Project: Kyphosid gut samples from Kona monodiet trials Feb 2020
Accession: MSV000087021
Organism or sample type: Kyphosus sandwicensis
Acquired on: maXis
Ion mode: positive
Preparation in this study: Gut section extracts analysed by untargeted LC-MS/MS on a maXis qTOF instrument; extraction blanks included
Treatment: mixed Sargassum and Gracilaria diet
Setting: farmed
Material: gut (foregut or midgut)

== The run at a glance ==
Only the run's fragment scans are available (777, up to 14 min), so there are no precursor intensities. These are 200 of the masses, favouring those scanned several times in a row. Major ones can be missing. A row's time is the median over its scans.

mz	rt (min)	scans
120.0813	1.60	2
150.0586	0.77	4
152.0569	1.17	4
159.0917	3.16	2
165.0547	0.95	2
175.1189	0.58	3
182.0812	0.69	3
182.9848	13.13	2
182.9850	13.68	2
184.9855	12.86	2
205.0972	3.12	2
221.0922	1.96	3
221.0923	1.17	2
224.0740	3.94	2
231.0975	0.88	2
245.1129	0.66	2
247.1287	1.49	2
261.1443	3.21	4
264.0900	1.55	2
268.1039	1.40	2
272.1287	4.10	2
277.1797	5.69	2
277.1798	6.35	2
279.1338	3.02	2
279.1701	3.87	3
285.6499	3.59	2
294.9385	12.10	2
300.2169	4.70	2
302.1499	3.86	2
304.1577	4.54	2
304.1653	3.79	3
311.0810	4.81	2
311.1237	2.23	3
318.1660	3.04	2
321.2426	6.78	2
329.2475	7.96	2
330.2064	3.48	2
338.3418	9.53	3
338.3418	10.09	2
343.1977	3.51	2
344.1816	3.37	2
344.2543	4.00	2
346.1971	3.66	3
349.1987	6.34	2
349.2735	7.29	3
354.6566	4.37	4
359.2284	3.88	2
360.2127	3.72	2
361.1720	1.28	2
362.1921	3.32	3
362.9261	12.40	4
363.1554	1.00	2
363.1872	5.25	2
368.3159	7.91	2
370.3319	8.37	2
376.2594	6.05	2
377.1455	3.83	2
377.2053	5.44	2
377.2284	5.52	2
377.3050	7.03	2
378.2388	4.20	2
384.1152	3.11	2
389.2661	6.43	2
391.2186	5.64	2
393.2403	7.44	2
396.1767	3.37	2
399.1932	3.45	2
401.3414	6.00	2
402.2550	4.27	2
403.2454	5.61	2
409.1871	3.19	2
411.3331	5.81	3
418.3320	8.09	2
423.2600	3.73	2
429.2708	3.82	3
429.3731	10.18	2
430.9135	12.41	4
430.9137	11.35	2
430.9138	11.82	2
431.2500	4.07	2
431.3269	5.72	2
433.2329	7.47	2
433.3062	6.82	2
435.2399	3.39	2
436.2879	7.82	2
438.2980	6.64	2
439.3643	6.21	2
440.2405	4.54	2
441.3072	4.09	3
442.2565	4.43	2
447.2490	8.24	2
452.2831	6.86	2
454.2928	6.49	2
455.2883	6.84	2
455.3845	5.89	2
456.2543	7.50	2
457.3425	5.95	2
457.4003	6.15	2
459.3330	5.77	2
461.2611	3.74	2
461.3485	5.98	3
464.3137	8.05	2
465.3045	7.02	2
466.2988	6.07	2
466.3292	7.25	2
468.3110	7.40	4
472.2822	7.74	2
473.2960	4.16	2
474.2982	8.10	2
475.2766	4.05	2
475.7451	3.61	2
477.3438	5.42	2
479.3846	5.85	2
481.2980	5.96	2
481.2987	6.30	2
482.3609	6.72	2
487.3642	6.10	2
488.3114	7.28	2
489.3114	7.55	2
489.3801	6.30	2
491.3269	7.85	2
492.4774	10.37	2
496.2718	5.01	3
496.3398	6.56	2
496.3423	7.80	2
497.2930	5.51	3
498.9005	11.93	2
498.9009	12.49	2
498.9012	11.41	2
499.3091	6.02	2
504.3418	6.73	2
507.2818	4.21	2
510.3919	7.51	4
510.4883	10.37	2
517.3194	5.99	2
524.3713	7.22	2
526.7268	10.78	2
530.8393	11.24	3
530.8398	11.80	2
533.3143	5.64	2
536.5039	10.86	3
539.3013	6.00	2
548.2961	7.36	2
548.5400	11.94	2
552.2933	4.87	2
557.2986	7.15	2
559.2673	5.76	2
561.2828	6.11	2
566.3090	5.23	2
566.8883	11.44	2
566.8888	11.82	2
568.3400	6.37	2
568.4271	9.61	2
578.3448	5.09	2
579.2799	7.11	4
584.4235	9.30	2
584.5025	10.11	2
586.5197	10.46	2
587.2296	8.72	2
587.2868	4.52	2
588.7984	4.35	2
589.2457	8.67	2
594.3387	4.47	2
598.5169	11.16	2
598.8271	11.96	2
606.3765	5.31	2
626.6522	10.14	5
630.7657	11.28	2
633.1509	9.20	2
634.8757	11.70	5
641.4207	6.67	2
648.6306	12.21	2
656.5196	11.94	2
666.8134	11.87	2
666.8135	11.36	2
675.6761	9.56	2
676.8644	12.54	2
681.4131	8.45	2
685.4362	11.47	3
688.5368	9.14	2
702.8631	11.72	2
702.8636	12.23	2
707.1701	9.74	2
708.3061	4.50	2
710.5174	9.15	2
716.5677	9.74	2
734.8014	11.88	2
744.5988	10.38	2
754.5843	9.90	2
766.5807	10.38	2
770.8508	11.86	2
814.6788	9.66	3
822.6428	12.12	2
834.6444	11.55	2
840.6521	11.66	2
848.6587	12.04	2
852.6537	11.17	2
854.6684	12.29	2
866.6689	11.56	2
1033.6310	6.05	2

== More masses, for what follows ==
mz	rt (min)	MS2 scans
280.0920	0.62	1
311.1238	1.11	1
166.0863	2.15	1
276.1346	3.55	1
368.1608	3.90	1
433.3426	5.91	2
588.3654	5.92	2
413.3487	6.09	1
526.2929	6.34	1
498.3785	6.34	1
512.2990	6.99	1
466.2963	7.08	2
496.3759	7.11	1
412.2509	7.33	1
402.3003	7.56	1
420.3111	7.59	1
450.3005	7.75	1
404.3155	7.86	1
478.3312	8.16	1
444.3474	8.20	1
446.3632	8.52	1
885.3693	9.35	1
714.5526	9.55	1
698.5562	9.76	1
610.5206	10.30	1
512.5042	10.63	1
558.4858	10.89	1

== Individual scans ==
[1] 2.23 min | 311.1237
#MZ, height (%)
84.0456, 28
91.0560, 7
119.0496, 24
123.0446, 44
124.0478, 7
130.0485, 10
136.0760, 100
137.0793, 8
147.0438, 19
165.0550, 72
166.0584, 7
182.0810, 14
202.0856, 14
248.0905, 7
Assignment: Neutral formula C14H18N2O6 ([M+H]+); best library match Glutamyltyrosine, SMILES NC(CCC(=O)NC(Cc1ccc(O)cc1)C(=O)O)C(=O)O. No standard was run, so an isomer is possible.
Peaks:
  182.0810: C9H12NO3+
  165.0550: C9H9O3+
  147.0438: C9H7O2+
  136.0760: C8H10NO+ tyrosine immonium
  123.0446: C7H7O2+
  119.0496: C8H7O+

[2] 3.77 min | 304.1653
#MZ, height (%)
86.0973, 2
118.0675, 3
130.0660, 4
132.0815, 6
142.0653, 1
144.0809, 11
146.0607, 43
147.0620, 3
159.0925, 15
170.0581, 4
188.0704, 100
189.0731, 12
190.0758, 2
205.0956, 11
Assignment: [M+H]+ of C16H21N3O3; a weak lead is Val-trp, CC(C)C(N)C(=O)NC(Cc1c[nH]c2ccccc12)C(=O)O or something close to it. Class: Carboxylic acids and derivatives.
Peaks:
  188.0704: C11H10NO2+
  159.0925: C10H11N2+
  146.0607: C9H8NO+
  144.0809: C10H10N+
  132.0815: C9H10N+
  130.0660: C9H8N+

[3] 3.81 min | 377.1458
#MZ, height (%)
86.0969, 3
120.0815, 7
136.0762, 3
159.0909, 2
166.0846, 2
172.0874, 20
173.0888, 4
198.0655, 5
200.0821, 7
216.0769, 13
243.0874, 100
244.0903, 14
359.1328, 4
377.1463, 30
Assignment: Best structure, with high confidence: Riboflavin, Cc1cc2nc3c(=O)[nH]c(=O)nc-3n(CC(O)C(O)C(O)CO)c2cc1C (C17H20N4O6, [M+H]+). Class: Pteridines and derivatives.
Possible structures for C17H20N4O6 [M+H]+ (probability):
  Riboflavin, Cc1cc2nc3c(=O)[nH]c(=O)nc-3n(CC(O)C(O)C(O)CO)c2cc1C: 93%
  not listed: 7%
Peaks:
  377.1463: C17H21N4O6+ (precursor)
  216.0769: C11H10N3O2+
  200.0821: C11H10N3O+
  172.0874: C10H10N3+
  120.0815: C8H10N+

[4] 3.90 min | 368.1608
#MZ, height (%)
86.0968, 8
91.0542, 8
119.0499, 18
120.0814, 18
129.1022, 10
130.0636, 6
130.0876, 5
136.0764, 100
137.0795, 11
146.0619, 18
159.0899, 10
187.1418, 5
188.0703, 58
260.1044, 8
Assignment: Likely YW dipeptide, NC(Cc1ccc(O)cc1)C(=O)NC(Cc1c[nH]c2ccccc12)C(=O)O or a close isomer (C20H21N3O4, [M+H]+). Class: Carboxylic acids and derivatives.
Peaks:
  260.1044: C13H14N3O3+
  188.0703: C11H10NO2+
  136.0764: C8H10NO+
  129.1022: C6H13N2O+
  120.0814: C8H10N+
  119.0499: C8H7O+
  91.0542: C7H7+
  86.0968: C5H12N+

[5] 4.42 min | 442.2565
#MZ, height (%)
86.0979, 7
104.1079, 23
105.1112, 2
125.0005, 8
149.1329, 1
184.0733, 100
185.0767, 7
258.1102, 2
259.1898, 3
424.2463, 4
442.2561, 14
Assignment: A weak lead: LPC 11:0;O, C19H40NO8P, [M+H]+.
Peaks:
  442.2561: C19H41NO8P+ (precursor)
  424.2463: C19H39NO7P+ (H2O lost)
  184.0733: C5H15NO4P+
  125.0005: C2H6O4P+
  104.1079: C5H14NO+

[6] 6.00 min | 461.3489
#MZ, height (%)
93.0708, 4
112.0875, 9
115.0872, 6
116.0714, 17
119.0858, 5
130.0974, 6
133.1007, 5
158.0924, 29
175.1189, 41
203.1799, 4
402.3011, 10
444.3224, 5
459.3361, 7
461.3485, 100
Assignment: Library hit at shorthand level: FA 20:4 amide of arginine | C26H44N4O3 | [M+H]+. (N-acyl amide).
Peaks:
  461.3485: C26H45N4O3+ (precursor)
  444.3224: C26H42N3O3+ (NH3 lost)
  402.3011: C25H40NO3+ (CH5N3 lost)
  203.1799: C15H23+
  175.1189: C6H15N4O2+
  158.0924: C6H12N3O2+
  133.1007: C10H13+
  130.0974: C5H12N3O+
  119.0858: C9H11+
  116.0714: C5H10NO2+
  115.0872: C5H11N2O+
  112.0875: C5H10N3+
  93.0708: C7H9+

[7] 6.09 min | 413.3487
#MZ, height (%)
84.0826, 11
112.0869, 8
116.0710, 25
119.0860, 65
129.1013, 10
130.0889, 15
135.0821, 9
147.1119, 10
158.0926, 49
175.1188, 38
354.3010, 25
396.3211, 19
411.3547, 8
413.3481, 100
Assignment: Likely C16:0 N-Acyl Arginine, CCCCCCCCCCCCCCCC(=O)NC(CCCN=C(N)N)C(=O)O or a close isomer (C22H44N4O3, [M+H]+). Class: Carboxylic acids and derivatives.
Possible structures for C22H44N4O3 [M+H]+ (probability):
  C16:0 N-Acyl Arginine, CCCCCCCCCCCCCCCC(=O)NC(CCCN=C(N)N)C(=O)O: 17%
  not listed: 83%
Peaks:
  413.3481: C22H45N4O3+ (precursor)
  354.3010: C21H40NO3+ (CH5N3 lost)
  175.1188: C6H15N4O2+
  158.0926: C6H12N3O2+
  119.0860: C9H11+
  116.0710: C5H10NO2+
  112.0869: C5H10N3+

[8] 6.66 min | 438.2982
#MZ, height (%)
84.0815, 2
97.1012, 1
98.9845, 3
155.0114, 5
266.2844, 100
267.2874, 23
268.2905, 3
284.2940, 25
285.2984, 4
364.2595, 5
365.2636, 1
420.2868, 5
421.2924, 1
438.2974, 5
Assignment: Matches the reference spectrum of LPE O-16:1: C21H44NO6P, ion [M+H]+. The chain is known only by its carbons and double bonds. Compound class: ether lysophosphatidylethanolamine.
Peaks:
  438.2974: C21H45NO6P+ (precursor)
  420.2868: C21H43NO5P+ (H2O lost)
  266.2844: C18H36N+
  155.0114: C3H8O5P+
  98.9845: H4O4P+
  97.1012: C7H13+
  84.0815: C5H10N+

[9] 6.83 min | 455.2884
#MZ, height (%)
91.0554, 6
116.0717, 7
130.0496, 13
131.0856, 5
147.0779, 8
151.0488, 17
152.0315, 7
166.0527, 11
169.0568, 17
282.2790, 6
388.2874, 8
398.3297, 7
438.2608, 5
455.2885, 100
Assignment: A weak lead: FA 20:4 amide of glutamine, C25H40N2O4, [M+Na]+. Another ion of the same compound would help confirm this.
Peaks:
  455.2885: C25H40N2NaO4+ (precursor)
  282.2790: C18H36NO+
  166.0527: C11H6N2+•
  152.0315: C5H7NNaO3+
  151.0488: C5H8N2NaO2+
  147.0779: C8H12NaO+
  131.0856: C10H11+
  130.0496: C5H8NO3+
  116.0717: C5H10NO2+
  91.0554: C7H7+

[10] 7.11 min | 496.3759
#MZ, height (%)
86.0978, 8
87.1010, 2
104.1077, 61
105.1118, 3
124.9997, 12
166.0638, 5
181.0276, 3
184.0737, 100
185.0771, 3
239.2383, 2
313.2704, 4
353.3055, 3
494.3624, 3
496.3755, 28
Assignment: Likely the lipid LPC O-17:0 (C25H54NO6P, [M+H]+).
Peaks:
  496.3755: C25H55NO6P+ (precursor)
  184.0737: C5H15NO4P+
  166.0638: C5H13NO3P+
  124.9997: C2H6O4P+
  104.1077: C5H14NO+

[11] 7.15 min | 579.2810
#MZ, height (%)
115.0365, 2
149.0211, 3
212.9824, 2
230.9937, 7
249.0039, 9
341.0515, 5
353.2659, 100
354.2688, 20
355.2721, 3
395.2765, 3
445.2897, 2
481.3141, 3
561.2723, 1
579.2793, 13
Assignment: Likely the lipid SQMG 16:0 (C25H48O11S, [M+Na]+).
Peaks:
  579.2793: C25H48NaO11S+ (precursor)
  353.2659: C19H38NaO4+
  341.0515: C9H18NaO10S+

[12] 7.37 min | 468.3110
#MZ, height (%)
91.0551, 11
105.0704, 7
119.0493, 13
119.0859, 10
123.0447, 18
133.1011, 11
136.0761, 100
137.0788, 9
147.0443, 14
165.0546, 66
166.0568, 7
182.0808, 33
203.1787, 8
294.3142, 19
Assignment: FA 20:4 amide of tyrosine, C29H41NO4, [M+H]+ (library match).
Peaks:
  182.0808: C9H12NO3+
  165.0546: C9H9O3+
  147.0443: C9H7O2+
  136.0761: C8H10NO+
  133.1011: C10H13+
  123.0447: C7H7O2+
  119.0859: C9H11+
  119.0493: C8H7O+
  105.0704: C8H9+
  91.0551: C7H7+

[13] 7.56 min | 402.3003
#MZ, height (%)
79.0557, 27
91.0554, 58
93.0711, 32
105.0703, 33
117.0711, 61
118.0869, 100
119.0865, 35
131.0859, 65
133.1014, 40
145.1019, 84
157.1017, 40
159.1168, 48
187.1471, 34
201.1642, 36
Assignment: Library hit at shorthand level: FA 20:5 amide of valine | C25H39NO3 | [M+H]+. Double-bond position and branching are not determined.
Peaks:
  201.1642: C15H21+
  159.1168: C12H15+
  157.1017: C12H13+
  145.1019: C11H13+
  133.1014: C10H13+
  131.0859: C10H11+
  119.0865: C9H11+
  118.0869: C5H12NO2+
  117.0711: C9H9+
  105.0703: C8H9+
  91.0554: C7H7+

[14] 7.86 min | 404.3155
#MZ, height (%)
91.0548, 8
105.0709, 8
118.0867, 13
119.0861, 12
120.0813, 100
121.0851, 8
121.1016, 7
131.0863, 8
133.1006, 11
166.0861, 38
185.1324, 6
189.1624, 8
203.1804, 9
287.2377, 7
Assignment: [M+H]+ of C25H41NO3. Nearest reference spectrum Phe-C16:0, CCCCCCCCCCCCCCCC(=O)NC(Cc1ccccc1)C(=O)O; the fit is partial, so an isomer is as likely. Chain isomers are possible.
Peaks:
  166.0861: C9H12NO2+
  131.0863: C10H11+
  121.1016: C9H13+
  120.0813: C8H10N+
  119.0861: C9H11+
  118.0867: C5H12NO2+

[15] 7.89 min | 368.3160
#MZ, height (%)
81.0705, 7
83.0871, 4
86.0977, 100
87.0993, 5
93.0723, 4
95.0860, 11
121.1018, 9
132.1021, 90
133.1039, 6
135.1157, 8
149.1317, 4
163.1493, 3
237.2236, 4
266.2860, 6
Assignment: [M+H]+ of FA 16:1 amide of leucine, C22H41NO3; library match, given at the level the spectrum supports.
Peaks:
  163.1493: C12H19+
  132.1021: C6H14NO2+
  121.1018: C9H13+
  95.0860: C7H11+
  81.0705: C6H9+

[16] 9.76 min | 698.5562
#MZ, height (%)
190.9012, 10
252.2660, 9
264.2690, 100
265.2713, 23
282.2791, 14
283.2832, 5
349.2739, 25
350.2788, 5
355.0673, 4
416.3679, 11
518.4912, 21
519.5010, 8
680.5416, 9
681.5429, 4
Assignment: Level 3: HexCer 18:1;O2/16:1 | C40H75NO8 | [M+H]+.
Peaks:
  349.2739: C22H37O3+
  282.2791: C18H36NO+
  264.2690: C18H34N+

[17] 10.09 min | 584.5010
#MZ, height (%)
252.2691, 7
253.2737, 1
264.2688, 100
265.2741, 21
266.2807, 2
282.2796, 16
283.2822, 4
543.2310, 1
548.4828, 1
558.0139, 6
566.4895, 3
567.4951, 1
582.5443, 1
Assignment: Likely the lipid Cer 38:6;O2 (C38H65NO3, [M+H]+).
Peaks:
  282.2796: C18H36NO+
  264.2688: C18H34N+
  252.2691: C17H34N+

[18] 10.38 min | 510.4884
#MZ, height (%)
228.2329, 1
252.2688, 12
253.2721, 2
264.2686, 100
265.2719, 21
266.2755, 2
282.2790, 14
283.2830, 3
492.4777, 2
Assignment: Level 3: Cer 18:1;O2/14:0 | C32H63NO3 | [M+H]+.
Peaks:
  282.2790: C18H36NO+
  264.2686: C18H34N+
  252.2688: C17H34N+

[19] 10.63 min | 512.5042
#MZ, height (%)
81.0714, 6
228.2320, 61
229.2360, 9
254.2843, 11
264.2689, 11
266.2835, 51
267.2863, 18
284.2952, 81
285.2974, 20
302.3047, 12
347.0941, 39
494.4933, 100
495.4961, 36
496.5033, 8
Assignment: A weak lead: Cer 32:0;O2, C32H65NO3, [M+H]+.
Peaks:
  494.4933: C32H64NO2+ (H2O lost)
  284.2952: C18H38NO+
  264.2689: C18H34N+
  254.2843: C17H36N+
  228.2320: C14H30NO+

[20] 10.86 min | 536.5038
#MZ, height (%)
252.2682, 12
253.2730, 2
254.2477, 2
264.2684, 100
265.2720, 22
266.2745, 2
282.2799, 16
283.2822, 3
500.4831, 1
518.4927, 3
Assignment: Lipid: Cer 18:1;O2/16:1 (C34H65NO3, [M+H]+). Double-bond positions are not determined.
Peaks:
  282.2799: C18H36NO+
  264.2684: C18H34N+
  252.2682: C17H34N+

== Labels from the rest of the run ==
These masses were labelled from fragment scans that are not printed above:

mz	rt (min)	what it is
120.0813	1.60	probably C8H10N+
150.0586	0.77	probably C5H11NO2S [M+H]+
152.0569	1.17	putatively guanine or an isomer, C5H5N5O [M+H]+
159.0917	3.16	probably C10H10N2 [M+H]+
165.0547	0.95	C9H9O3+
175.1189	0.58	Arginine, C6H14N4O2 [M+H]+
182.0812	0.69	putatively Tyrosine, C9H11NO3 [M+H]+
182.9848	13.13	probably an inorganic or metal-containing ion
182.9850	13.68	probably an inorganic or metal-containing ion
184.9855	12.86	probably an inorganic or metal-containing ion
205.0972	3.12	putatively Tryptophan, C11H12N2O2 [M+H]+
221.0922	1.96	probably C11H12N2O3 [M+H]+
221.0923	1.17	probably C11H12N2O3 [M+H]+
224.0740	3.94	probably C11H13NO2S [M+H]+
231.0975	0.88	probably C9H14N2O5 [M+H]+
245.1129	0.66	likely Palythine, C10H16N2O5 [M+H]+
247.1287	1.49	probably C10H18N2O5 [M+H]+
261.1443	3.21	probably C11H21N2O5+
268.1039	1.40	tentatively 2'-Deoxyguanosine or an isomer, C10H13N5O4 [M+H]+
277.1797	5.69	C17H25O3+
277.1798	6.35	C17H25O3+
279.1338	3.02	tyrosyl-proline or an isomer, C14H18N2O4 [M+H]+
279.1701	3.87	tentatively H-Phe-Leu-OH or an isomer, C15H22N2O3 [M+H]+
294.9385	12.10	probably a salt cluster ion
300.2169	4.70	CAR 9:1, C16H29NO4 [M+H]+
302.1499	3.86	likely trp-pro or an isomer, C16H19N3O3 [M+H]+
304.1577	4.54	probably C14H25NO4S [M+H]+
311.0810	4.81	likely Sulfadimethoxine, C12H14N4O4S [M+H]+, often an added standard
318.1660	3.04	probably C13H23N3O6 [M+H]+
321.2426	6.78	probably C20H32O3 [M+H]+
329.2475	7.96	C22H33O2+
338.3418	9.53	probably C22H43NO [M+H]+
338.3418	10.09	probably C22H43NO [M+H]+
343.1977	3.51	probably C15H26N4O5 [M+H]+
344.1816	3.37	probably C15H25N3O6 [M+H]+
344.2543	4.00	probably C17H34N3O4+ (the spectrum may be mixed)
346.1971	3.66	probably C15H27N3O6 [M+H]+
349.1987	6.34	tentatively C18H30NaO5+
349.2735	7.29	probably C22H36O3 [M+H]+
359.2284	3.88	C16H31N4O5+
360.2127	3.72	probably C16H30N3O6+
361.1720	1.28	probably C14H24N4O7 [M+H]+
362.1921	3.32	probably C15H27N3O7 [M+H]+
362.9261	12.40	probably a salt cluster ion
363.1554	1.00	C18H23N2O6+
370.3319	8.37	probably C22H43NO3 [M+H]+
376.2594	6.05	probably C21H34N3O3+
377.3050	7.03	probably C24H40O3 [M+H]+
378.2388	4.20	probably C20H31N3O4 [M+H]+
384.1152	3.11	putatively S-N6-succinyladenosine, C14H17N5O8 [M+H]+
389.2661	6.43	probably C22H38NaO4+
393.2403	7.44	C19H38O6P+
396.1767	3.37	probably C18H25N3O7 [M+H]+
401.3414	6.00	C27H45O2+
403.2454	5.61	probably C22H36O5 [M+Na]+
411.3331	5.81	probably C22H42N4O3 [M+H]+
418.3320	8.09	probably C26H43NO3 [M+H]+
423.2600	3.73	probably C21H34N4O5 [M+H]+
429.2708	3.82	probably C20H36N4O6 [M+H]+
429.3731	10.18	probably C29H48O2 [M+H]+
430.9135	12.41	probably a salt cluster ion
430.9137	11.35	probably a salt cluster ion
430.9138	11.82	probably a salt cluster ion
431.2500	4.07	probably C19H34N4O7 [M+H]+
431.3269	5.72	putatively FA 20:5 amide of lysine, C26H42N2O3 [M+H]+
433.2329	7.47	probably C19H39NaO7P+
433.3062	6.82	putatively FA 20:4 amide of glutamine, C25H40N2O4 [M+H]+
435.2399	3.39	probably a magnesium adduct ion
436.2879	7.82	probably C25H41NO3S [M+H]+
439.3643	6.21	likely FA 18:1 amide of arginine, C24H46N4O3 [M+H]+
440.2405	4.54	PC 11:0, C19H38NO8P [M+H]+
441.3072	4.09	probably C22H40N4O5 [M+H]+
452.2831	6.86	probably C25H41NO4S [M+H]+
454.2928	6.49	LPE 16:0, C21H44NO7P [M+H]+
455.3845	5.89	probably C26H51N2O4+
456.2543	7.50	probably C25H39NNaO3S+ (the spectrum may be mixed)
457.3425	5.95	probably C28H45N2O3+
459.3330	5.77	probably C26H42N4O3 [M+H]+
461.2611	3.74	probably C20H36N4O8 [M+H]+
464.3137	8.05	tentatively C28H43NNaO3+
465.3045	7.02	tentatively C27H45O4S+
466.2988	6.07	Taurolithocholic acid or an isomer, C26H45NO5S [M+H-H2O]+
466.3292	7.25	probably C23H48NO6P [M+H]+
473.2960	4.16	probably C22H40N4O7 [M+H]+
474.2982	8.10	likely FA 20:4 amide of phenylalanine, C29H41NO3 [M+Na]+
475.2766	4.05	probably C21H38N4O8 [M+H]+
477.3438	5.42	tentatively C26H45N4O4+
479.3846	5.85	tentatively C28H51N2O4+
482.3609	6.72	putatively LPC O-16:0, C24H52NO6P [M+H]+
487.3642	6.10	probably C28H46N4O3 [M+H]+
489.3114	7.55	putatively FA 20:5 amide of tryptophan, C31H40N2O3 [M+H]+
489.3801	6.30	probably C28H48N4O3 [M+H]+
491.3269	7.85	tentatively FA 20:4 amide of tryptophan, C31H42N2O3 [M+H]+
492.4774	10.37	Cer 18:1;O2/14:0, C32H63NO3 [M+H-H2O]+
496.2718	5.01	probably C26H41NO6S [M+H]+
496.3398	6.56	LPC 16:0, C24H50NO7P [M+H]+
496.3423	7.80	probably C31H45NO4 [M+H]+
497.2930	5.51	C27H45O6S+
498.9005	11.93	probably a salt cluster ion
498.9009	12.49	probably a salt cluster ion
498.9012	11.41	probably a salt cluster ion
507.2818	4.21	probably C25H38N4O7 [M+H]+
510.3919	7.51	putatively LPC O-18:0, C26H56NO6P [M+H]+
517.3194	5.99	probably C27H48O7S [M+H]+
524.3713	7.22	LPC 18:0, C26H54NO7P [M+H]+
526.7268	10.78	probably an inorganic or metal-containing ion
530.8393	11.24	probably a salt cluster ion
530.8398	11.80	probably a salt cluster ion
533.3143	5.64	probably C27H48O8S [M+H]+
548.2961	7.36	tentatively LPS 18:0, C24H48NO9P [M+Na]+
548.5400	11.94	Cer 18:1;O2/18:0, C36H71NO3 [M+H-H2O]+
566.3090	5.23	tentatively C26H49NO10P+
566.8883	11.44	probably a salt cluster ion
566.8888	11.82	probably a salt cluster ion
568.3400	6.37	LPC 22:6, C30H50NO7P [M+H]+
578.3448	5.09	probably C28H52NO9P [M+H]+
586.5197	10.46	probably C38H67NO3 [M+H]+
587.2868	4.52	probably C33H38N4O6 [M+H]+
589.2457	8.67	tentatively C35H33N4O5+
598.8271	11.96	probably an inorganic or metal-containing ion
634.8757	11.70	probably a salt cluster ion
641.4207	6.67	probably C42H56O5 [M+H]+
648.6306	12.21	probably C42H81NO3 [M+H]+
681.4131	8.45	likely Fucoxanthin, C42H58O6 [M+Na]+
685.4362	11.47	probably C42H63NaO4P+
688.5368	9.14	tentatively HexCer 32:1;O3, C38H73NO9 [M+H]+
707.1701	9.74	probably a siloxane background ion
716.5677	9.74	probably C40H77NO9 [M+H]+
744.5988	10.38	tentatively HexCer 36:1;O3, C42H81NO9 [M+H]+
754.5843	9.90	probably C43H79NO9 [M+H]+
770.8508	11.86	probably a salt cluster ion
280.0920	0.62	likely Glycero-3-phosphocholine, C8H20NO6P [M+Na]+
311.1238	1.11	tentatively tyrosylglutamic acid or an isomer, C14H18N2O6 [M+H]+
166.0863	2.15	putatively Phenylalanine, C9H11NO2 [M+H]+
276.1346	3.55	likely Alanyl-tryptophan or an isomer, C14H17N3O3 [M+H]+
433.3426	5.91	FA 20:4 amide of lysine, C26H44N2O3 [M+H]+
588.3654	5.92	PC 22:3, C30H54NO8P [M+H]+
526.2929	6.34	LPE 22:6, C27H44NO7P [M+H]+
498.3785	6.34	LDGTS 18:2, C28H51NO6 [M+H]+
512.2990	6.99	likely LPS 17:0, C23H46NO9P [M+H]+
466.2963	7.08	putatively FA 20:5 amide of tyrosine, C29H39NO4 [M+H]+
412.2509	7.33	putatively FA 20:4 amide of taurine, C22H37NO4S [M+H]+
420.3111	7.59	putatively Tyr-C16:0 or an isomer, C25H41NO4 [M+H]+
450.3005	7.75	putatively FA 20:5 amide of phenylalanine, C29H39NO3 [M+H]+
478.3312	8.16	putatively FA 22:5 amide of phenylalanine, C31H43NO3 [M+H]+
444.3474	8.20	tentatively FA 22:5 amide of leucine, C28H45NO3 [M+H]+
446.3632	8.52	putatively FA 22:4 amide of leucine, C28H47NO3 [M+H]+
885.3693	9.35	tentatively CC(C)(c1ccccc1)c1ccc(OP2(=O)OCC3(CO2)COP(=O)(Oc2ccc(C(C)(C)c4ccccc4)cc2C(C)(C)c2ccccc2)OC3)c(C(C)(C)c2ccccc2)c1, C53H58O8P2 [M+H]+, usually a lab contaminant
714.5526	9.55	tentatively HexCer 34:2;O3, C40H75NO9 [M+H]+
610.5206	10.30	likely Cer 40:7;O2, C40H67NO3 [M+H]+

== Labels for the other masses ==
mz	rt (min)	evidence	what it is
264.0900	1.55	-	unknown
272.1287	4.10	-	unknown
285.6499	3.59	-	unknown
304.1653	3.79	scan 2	tentatively Val-trp or an isomer, C16H21N3O3 [M+H]+
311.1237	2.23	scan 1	putatively Glutamyltyrosine, C14H18N2O6 [M+H]+
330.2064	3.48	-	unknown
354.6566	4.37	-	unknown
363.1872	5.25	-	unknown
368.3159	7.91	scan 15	putatively FA 16:1 amide of leucine, C22H41NO3 [M+H]+
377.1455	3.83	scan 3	Riboflavin, C17H20N4O6 [M+H]+
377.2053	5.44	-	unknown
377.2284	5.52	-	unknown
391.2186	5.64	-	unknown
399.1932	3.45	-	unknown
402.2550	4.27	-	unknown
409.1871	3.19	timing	probably [2M+H]+ of the molecule that gives 205.0972 (putatively Tryptophan)
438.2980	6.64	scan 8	putatively LPE O-16:1, C21H44NO6P [M+H]+
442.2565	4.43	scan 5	tentatively LPC 11:0;O, C19H40NO8P [M+H]+
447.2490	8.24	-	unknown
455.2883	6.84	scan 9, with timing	probably [M+Na]+ of the molecule that gives 433.3062 (putatively FA 20:4 amide of glutamine)
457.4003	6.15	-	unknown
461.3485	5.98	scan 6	putatively FA 20:4 amide of arginine, C26H44N4O3 [M+H]+
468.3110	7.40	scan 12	putatively FA 20:4 amide of tyrosine, C29H41NO4 [M+H]+
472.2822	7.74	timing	probably [M+Na]+ of the molecule that gives 450.3005 (putatively FA 20:5 amide of phenylalanine)
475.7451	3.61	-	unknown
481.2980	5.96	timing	probably [M+H-2H2O]+ of the molecule that gives 517.3194 (C27H48O7S)
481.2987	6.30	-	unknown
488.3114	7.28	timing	probably [M+Na]+ of the molecule that gives 466.3292 (C23H48NO6P)
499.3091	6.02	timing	probably [M+H-H2O]+ of the molecule that gives 517.3194 (C27H48O7S)
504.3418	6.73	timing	probably [M+Na]+ of the molecule that gives 482.3609 (putatively LPC O-16:0)
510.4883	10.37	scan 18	Cer 18:1;O2/14:0, C32H63NO3 [M+H]+
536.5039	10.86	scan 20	Cer 18:1;O2/16:1, C34H65NO3 [M+H]+
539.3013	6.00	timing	probably [M+Na]+ of the molecule that gives 517.3194 (C27H48O7S)
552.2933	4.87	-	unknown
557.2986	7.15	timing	probably [M+H]+ of the molecule that gives 579.2799 (likely SQMG 16:0)
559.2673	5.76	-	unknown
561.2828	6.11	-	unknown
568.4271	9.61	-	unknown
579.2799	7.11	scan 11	likely SQMG 16:0, C25H48O11S [M+Na]+
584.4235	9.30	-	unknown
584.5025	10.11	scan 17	likely Cer 38:6;O2, C38H65NO3 [M+H]+
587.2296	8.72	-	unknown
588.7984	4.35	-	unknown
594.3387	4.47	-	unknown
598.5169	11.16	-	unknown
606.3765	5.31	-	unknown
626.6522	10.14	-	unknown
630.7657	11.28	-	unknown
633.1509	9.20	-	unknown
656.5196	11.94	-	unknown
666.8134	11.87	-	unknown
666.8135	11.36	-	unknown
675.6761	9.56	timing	probably [2M+H]+ of the molecule that gives 338.3418 (C22H43NO)
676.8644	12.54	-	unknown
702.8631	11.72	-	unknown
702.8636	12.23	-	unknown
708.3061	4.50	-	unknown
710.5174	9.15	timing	probably [M+Na]+ of the molecule that gives 688.5368 (tentatively HexCer 32:1;O3)
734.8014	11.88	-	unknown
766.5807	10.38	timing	probably [M+Na]+ of the molecule that gives 744.5988 (tentatively HexCer 36:1;O3)
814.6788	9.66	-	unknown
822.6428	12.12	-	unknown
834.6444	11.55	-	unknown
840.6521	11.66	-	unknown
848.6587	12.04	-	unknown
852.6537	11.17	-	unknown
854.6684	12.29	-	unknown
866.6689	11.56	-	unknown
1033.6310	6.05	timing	probably [2M+H]+ of the molecule that gives 517.3194 (C27H48O7S)
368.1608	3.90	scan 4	likely YW dipeptide or an isomer, C20H21N3O4 [M+H]+
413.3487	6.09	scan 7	likely C16:0 N-Acyl Arginine or an isomer, C22H44N4O3 [M+H]+
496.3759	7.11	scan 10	likely LPC O-17:0, C25H54NO6P [M+H]+
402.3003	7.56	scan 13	putatively FA 20:5 amide of valine, C25H39NO3 [M+H]+
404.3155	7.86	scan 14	tentatively Phe-C16:0 or an isomer, C25H41NO3 [M+H]+
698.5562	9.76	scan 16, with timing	HexCer 18:1;O2/16:1, C40H75NO8 [M+H]+, though it may just be [M+H-H2O]+ of the molecule that gives 716.5677 (C40H77NO9)
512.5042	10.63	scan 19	tentatively Cer 32:0;O2, C32H65NO3 [M+H]+
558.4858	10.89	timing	probably [M+Na]+ of the molecule that gives 536.5039 (Cer 18:1;O2/16:1)

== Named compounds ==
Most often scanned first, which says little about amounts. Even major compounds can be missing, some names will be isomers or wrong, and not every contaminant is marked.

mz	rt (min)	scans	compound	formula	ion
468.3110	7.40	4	putatively FA 20:4 amide of tyrosine	C29H41NO4	[M+H]+
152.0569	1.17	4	putatively guanine or an isomer	C5H5N5O	[M+H]+
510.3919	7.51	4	putatively LPC O-18:0	C26H56NO6P	[M+H]+
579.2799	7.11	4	likely SQMG 16:0	C25H48O11S	[M+Na]+
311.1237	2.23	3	putatively Glutamyltyrosine	C14H18N2O6	[M+H]+
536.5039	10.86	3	Cer 18:1;O2/16:1	C34H65NO3	[M+H]+
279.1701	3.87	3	tentatively H-Phe-Leu-OH or an isomer	C15H22N2O3	[M+H]+
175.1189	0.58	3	Arginine	C6H14N4O2	[M+H]+
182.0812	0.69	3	putatively Tyrosine	C9H11NO3	[M+H]+
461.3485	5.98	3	putatively FA 20:4 amide of arginine	C26H44N4O3	[M+H]+
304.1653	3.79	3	tentatively Val-trp or an isomer	C16H21N3O3	[M+H]+
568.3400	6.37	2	LPC 22:6	C30H50NO7P	[M+H]+
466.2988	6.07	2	Taurolithocholic acid or an isomer	C26H45NO5S	[M+H-H2O]+
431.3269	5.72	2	putatively FA 20:5 amide of lysine	C26H42N2O3	[M+H]+
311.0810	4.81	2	likely Sulfadimethoxine, often an added standard	C12H14N4O4S	[M+H]+
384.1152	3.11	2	putatively S-N6-succinyladenosine	C14H17N5O8	[M+H]+
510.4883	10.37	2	Cer 18:1;O2/14:0	C32H63NO3	[M+H]+
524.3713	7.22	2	LPC 18:0	C26H54NO7P	[M+H]+
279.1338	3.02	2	tyrosyl-proline or an isomer	C14H18N2O4	[M+H]+
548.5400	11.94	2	Cer 18:1;O2/18:0	C36H71NO3	[M+H-H2O]+
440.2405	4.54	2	PC 11:0	C19H38NO8P	[M+H]+
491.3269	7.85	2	tentatively FA 20:4 amide of tryptophan	C31H42N2O3	[M+H]+
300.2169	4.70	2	CAR 9:1	C16H29NO4	[M+H]+
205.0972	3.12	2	putatively Tryptophan	C11H12N2O2	[M+H]+
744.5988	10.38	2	tentatively HexCer 36:1;O3	C42H81NO9	[M+H]+
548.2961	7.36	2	tentatively LPS 18:0	C24H48NO9P	[M+Na]+
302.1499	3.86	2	likely trp-pro or an isomer	C16H19N3O3	[M+H]+
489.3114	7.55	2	putatively FA 20:5 amide of tryptophan	C31H40N2O3	[M+H]+
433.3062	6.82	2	putatively FA 20:4 amide of glutamine	C25H40N2O4	[M+H]+
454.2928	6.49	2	LPE 16:0	C21H44NO7P	[M+H]+
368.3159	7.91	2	putatively FA 16:1 amide of leucine	C22H41NO3	[M+H]+
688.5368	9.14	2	tentatively HexCer 32:1;O3	C38H73NO9	[M+H]+
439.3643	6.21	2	likely FA 18:1 amide of arginine	C24H46N4O3	[M+H]+
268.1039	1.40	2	tentatively 2'-Deoxyguanosine or an isomer	C10H13N5O4	[M+H]+
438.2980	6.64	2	putatively LPE O-16:1	C21H44NO6P	[M+H]+
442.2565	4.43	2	tentatively LPC 11:0;O	C19H40NO8P	[M+H]+
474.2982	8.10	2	likely FA 20:4 amide of phenylalanine	C29H41NO3	[M+Na]+
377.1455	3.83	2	Riboflavin	C17H20N4O6	[M+H]+
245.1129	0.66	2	likely Palythine	C10H16N2O5	[M+H]+
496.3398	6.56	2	LPC 16:0	C24H50NO7P	[M+H]+
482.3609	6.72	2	putatively LPC O-16:0	C24H52NO6P	[M+H]+
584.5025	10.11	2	likely Cer 38:6;O2	C38H65NO3	[M+H]+
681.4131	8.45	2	likely Fucoxanthin	C42H58O6	[M+Na]+
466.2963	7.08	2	putatively FA 20:5 amide of tyrosine	C29H39NO4	[M+H]+
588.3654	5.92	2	PC 22:3	C30H54NO8P	[M+H]+
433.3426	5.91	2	FA 20:4 amide of lysine	C26H44N2O3	[M+H]+
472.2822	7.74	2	putatively FA 20:5 amide of phenylalanine	C29H39NO3	probably [M+Na]+
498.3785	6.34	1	LDGTS 18:2	C28H51NO6	[M+H]+
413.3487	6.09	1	likely C16:0 N-Acyl Arginine or an isomer	C22H44N4O3	[M+H]+
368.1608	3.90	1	likely YW dipeptide or an isomer	C20H21N3O4	[M+H]+
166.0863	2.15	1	putatively Phenylalanine	C9H11NO2	[M+H]+
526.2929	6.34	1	LPE 22:6	C27H44NO7P	[M+H]+
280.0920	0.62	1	likely Glycero-3-phosphocholine	C8H20NO6P	[M+Na]+
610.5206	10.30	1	likely Cer 40:7;O2	C40H67NO3	[M+H]+
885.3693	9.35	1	tentatively CC(C)(c1ccccc1)c1ccc(OP2(=O)OCC3(CO2)COP(=O)(Oc2ccc(C(C)(C)c4ccccc4)cc2C(C)(C)c2ccccc2)OC3)c(C(C)(C)c2ccccc2)c1, usually a lab contaminant	C53H58O8P2	[M+H]+
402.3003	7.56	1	putatively FA 20:5 amide of valine	C25H39NO3	[M+H]+
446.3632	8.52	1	putatively FA 22:4 amide of leucine	C28H47NO3	[M+H]+
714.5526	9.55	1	tentatively HexCer 34:2;O3	C40H75NO9	[M+H]+
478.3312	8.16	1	putatively FA 22:5 amide of phenylalanine	C31H43NO3	[M+H]+
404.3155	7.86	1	tentatively Phe-C16:0 or an isomer	C25H41NO3	[M+H]+
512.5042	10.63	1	tentatively Cer 32:0;O2	C32H65NO3	[M+H]+
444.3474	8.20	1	tentatively FA 22:5 amide of leucine	C28H45NO3	[M+H]+
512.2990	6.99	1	likely LPS 17:0	C23H46NO9P	[M+H]+
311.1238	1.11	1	tentatively tyrosylglutamic acid or an isomer	C14H18N2O6	[M+H]+
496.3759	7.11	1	likely LPC O-17:0	C25H54NO6P	[M+H]+
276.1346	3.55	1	likely Alanyl-tryptophan or an isomer	C14H17N3O3	[M+H]+
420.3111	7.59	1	putatively Tyr-C16:0 or an isomer	C25H41NO4	[M+H]+
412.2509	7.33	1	putatively FA 20:4 amide of taurine	C22H37NO4S	[M+H]+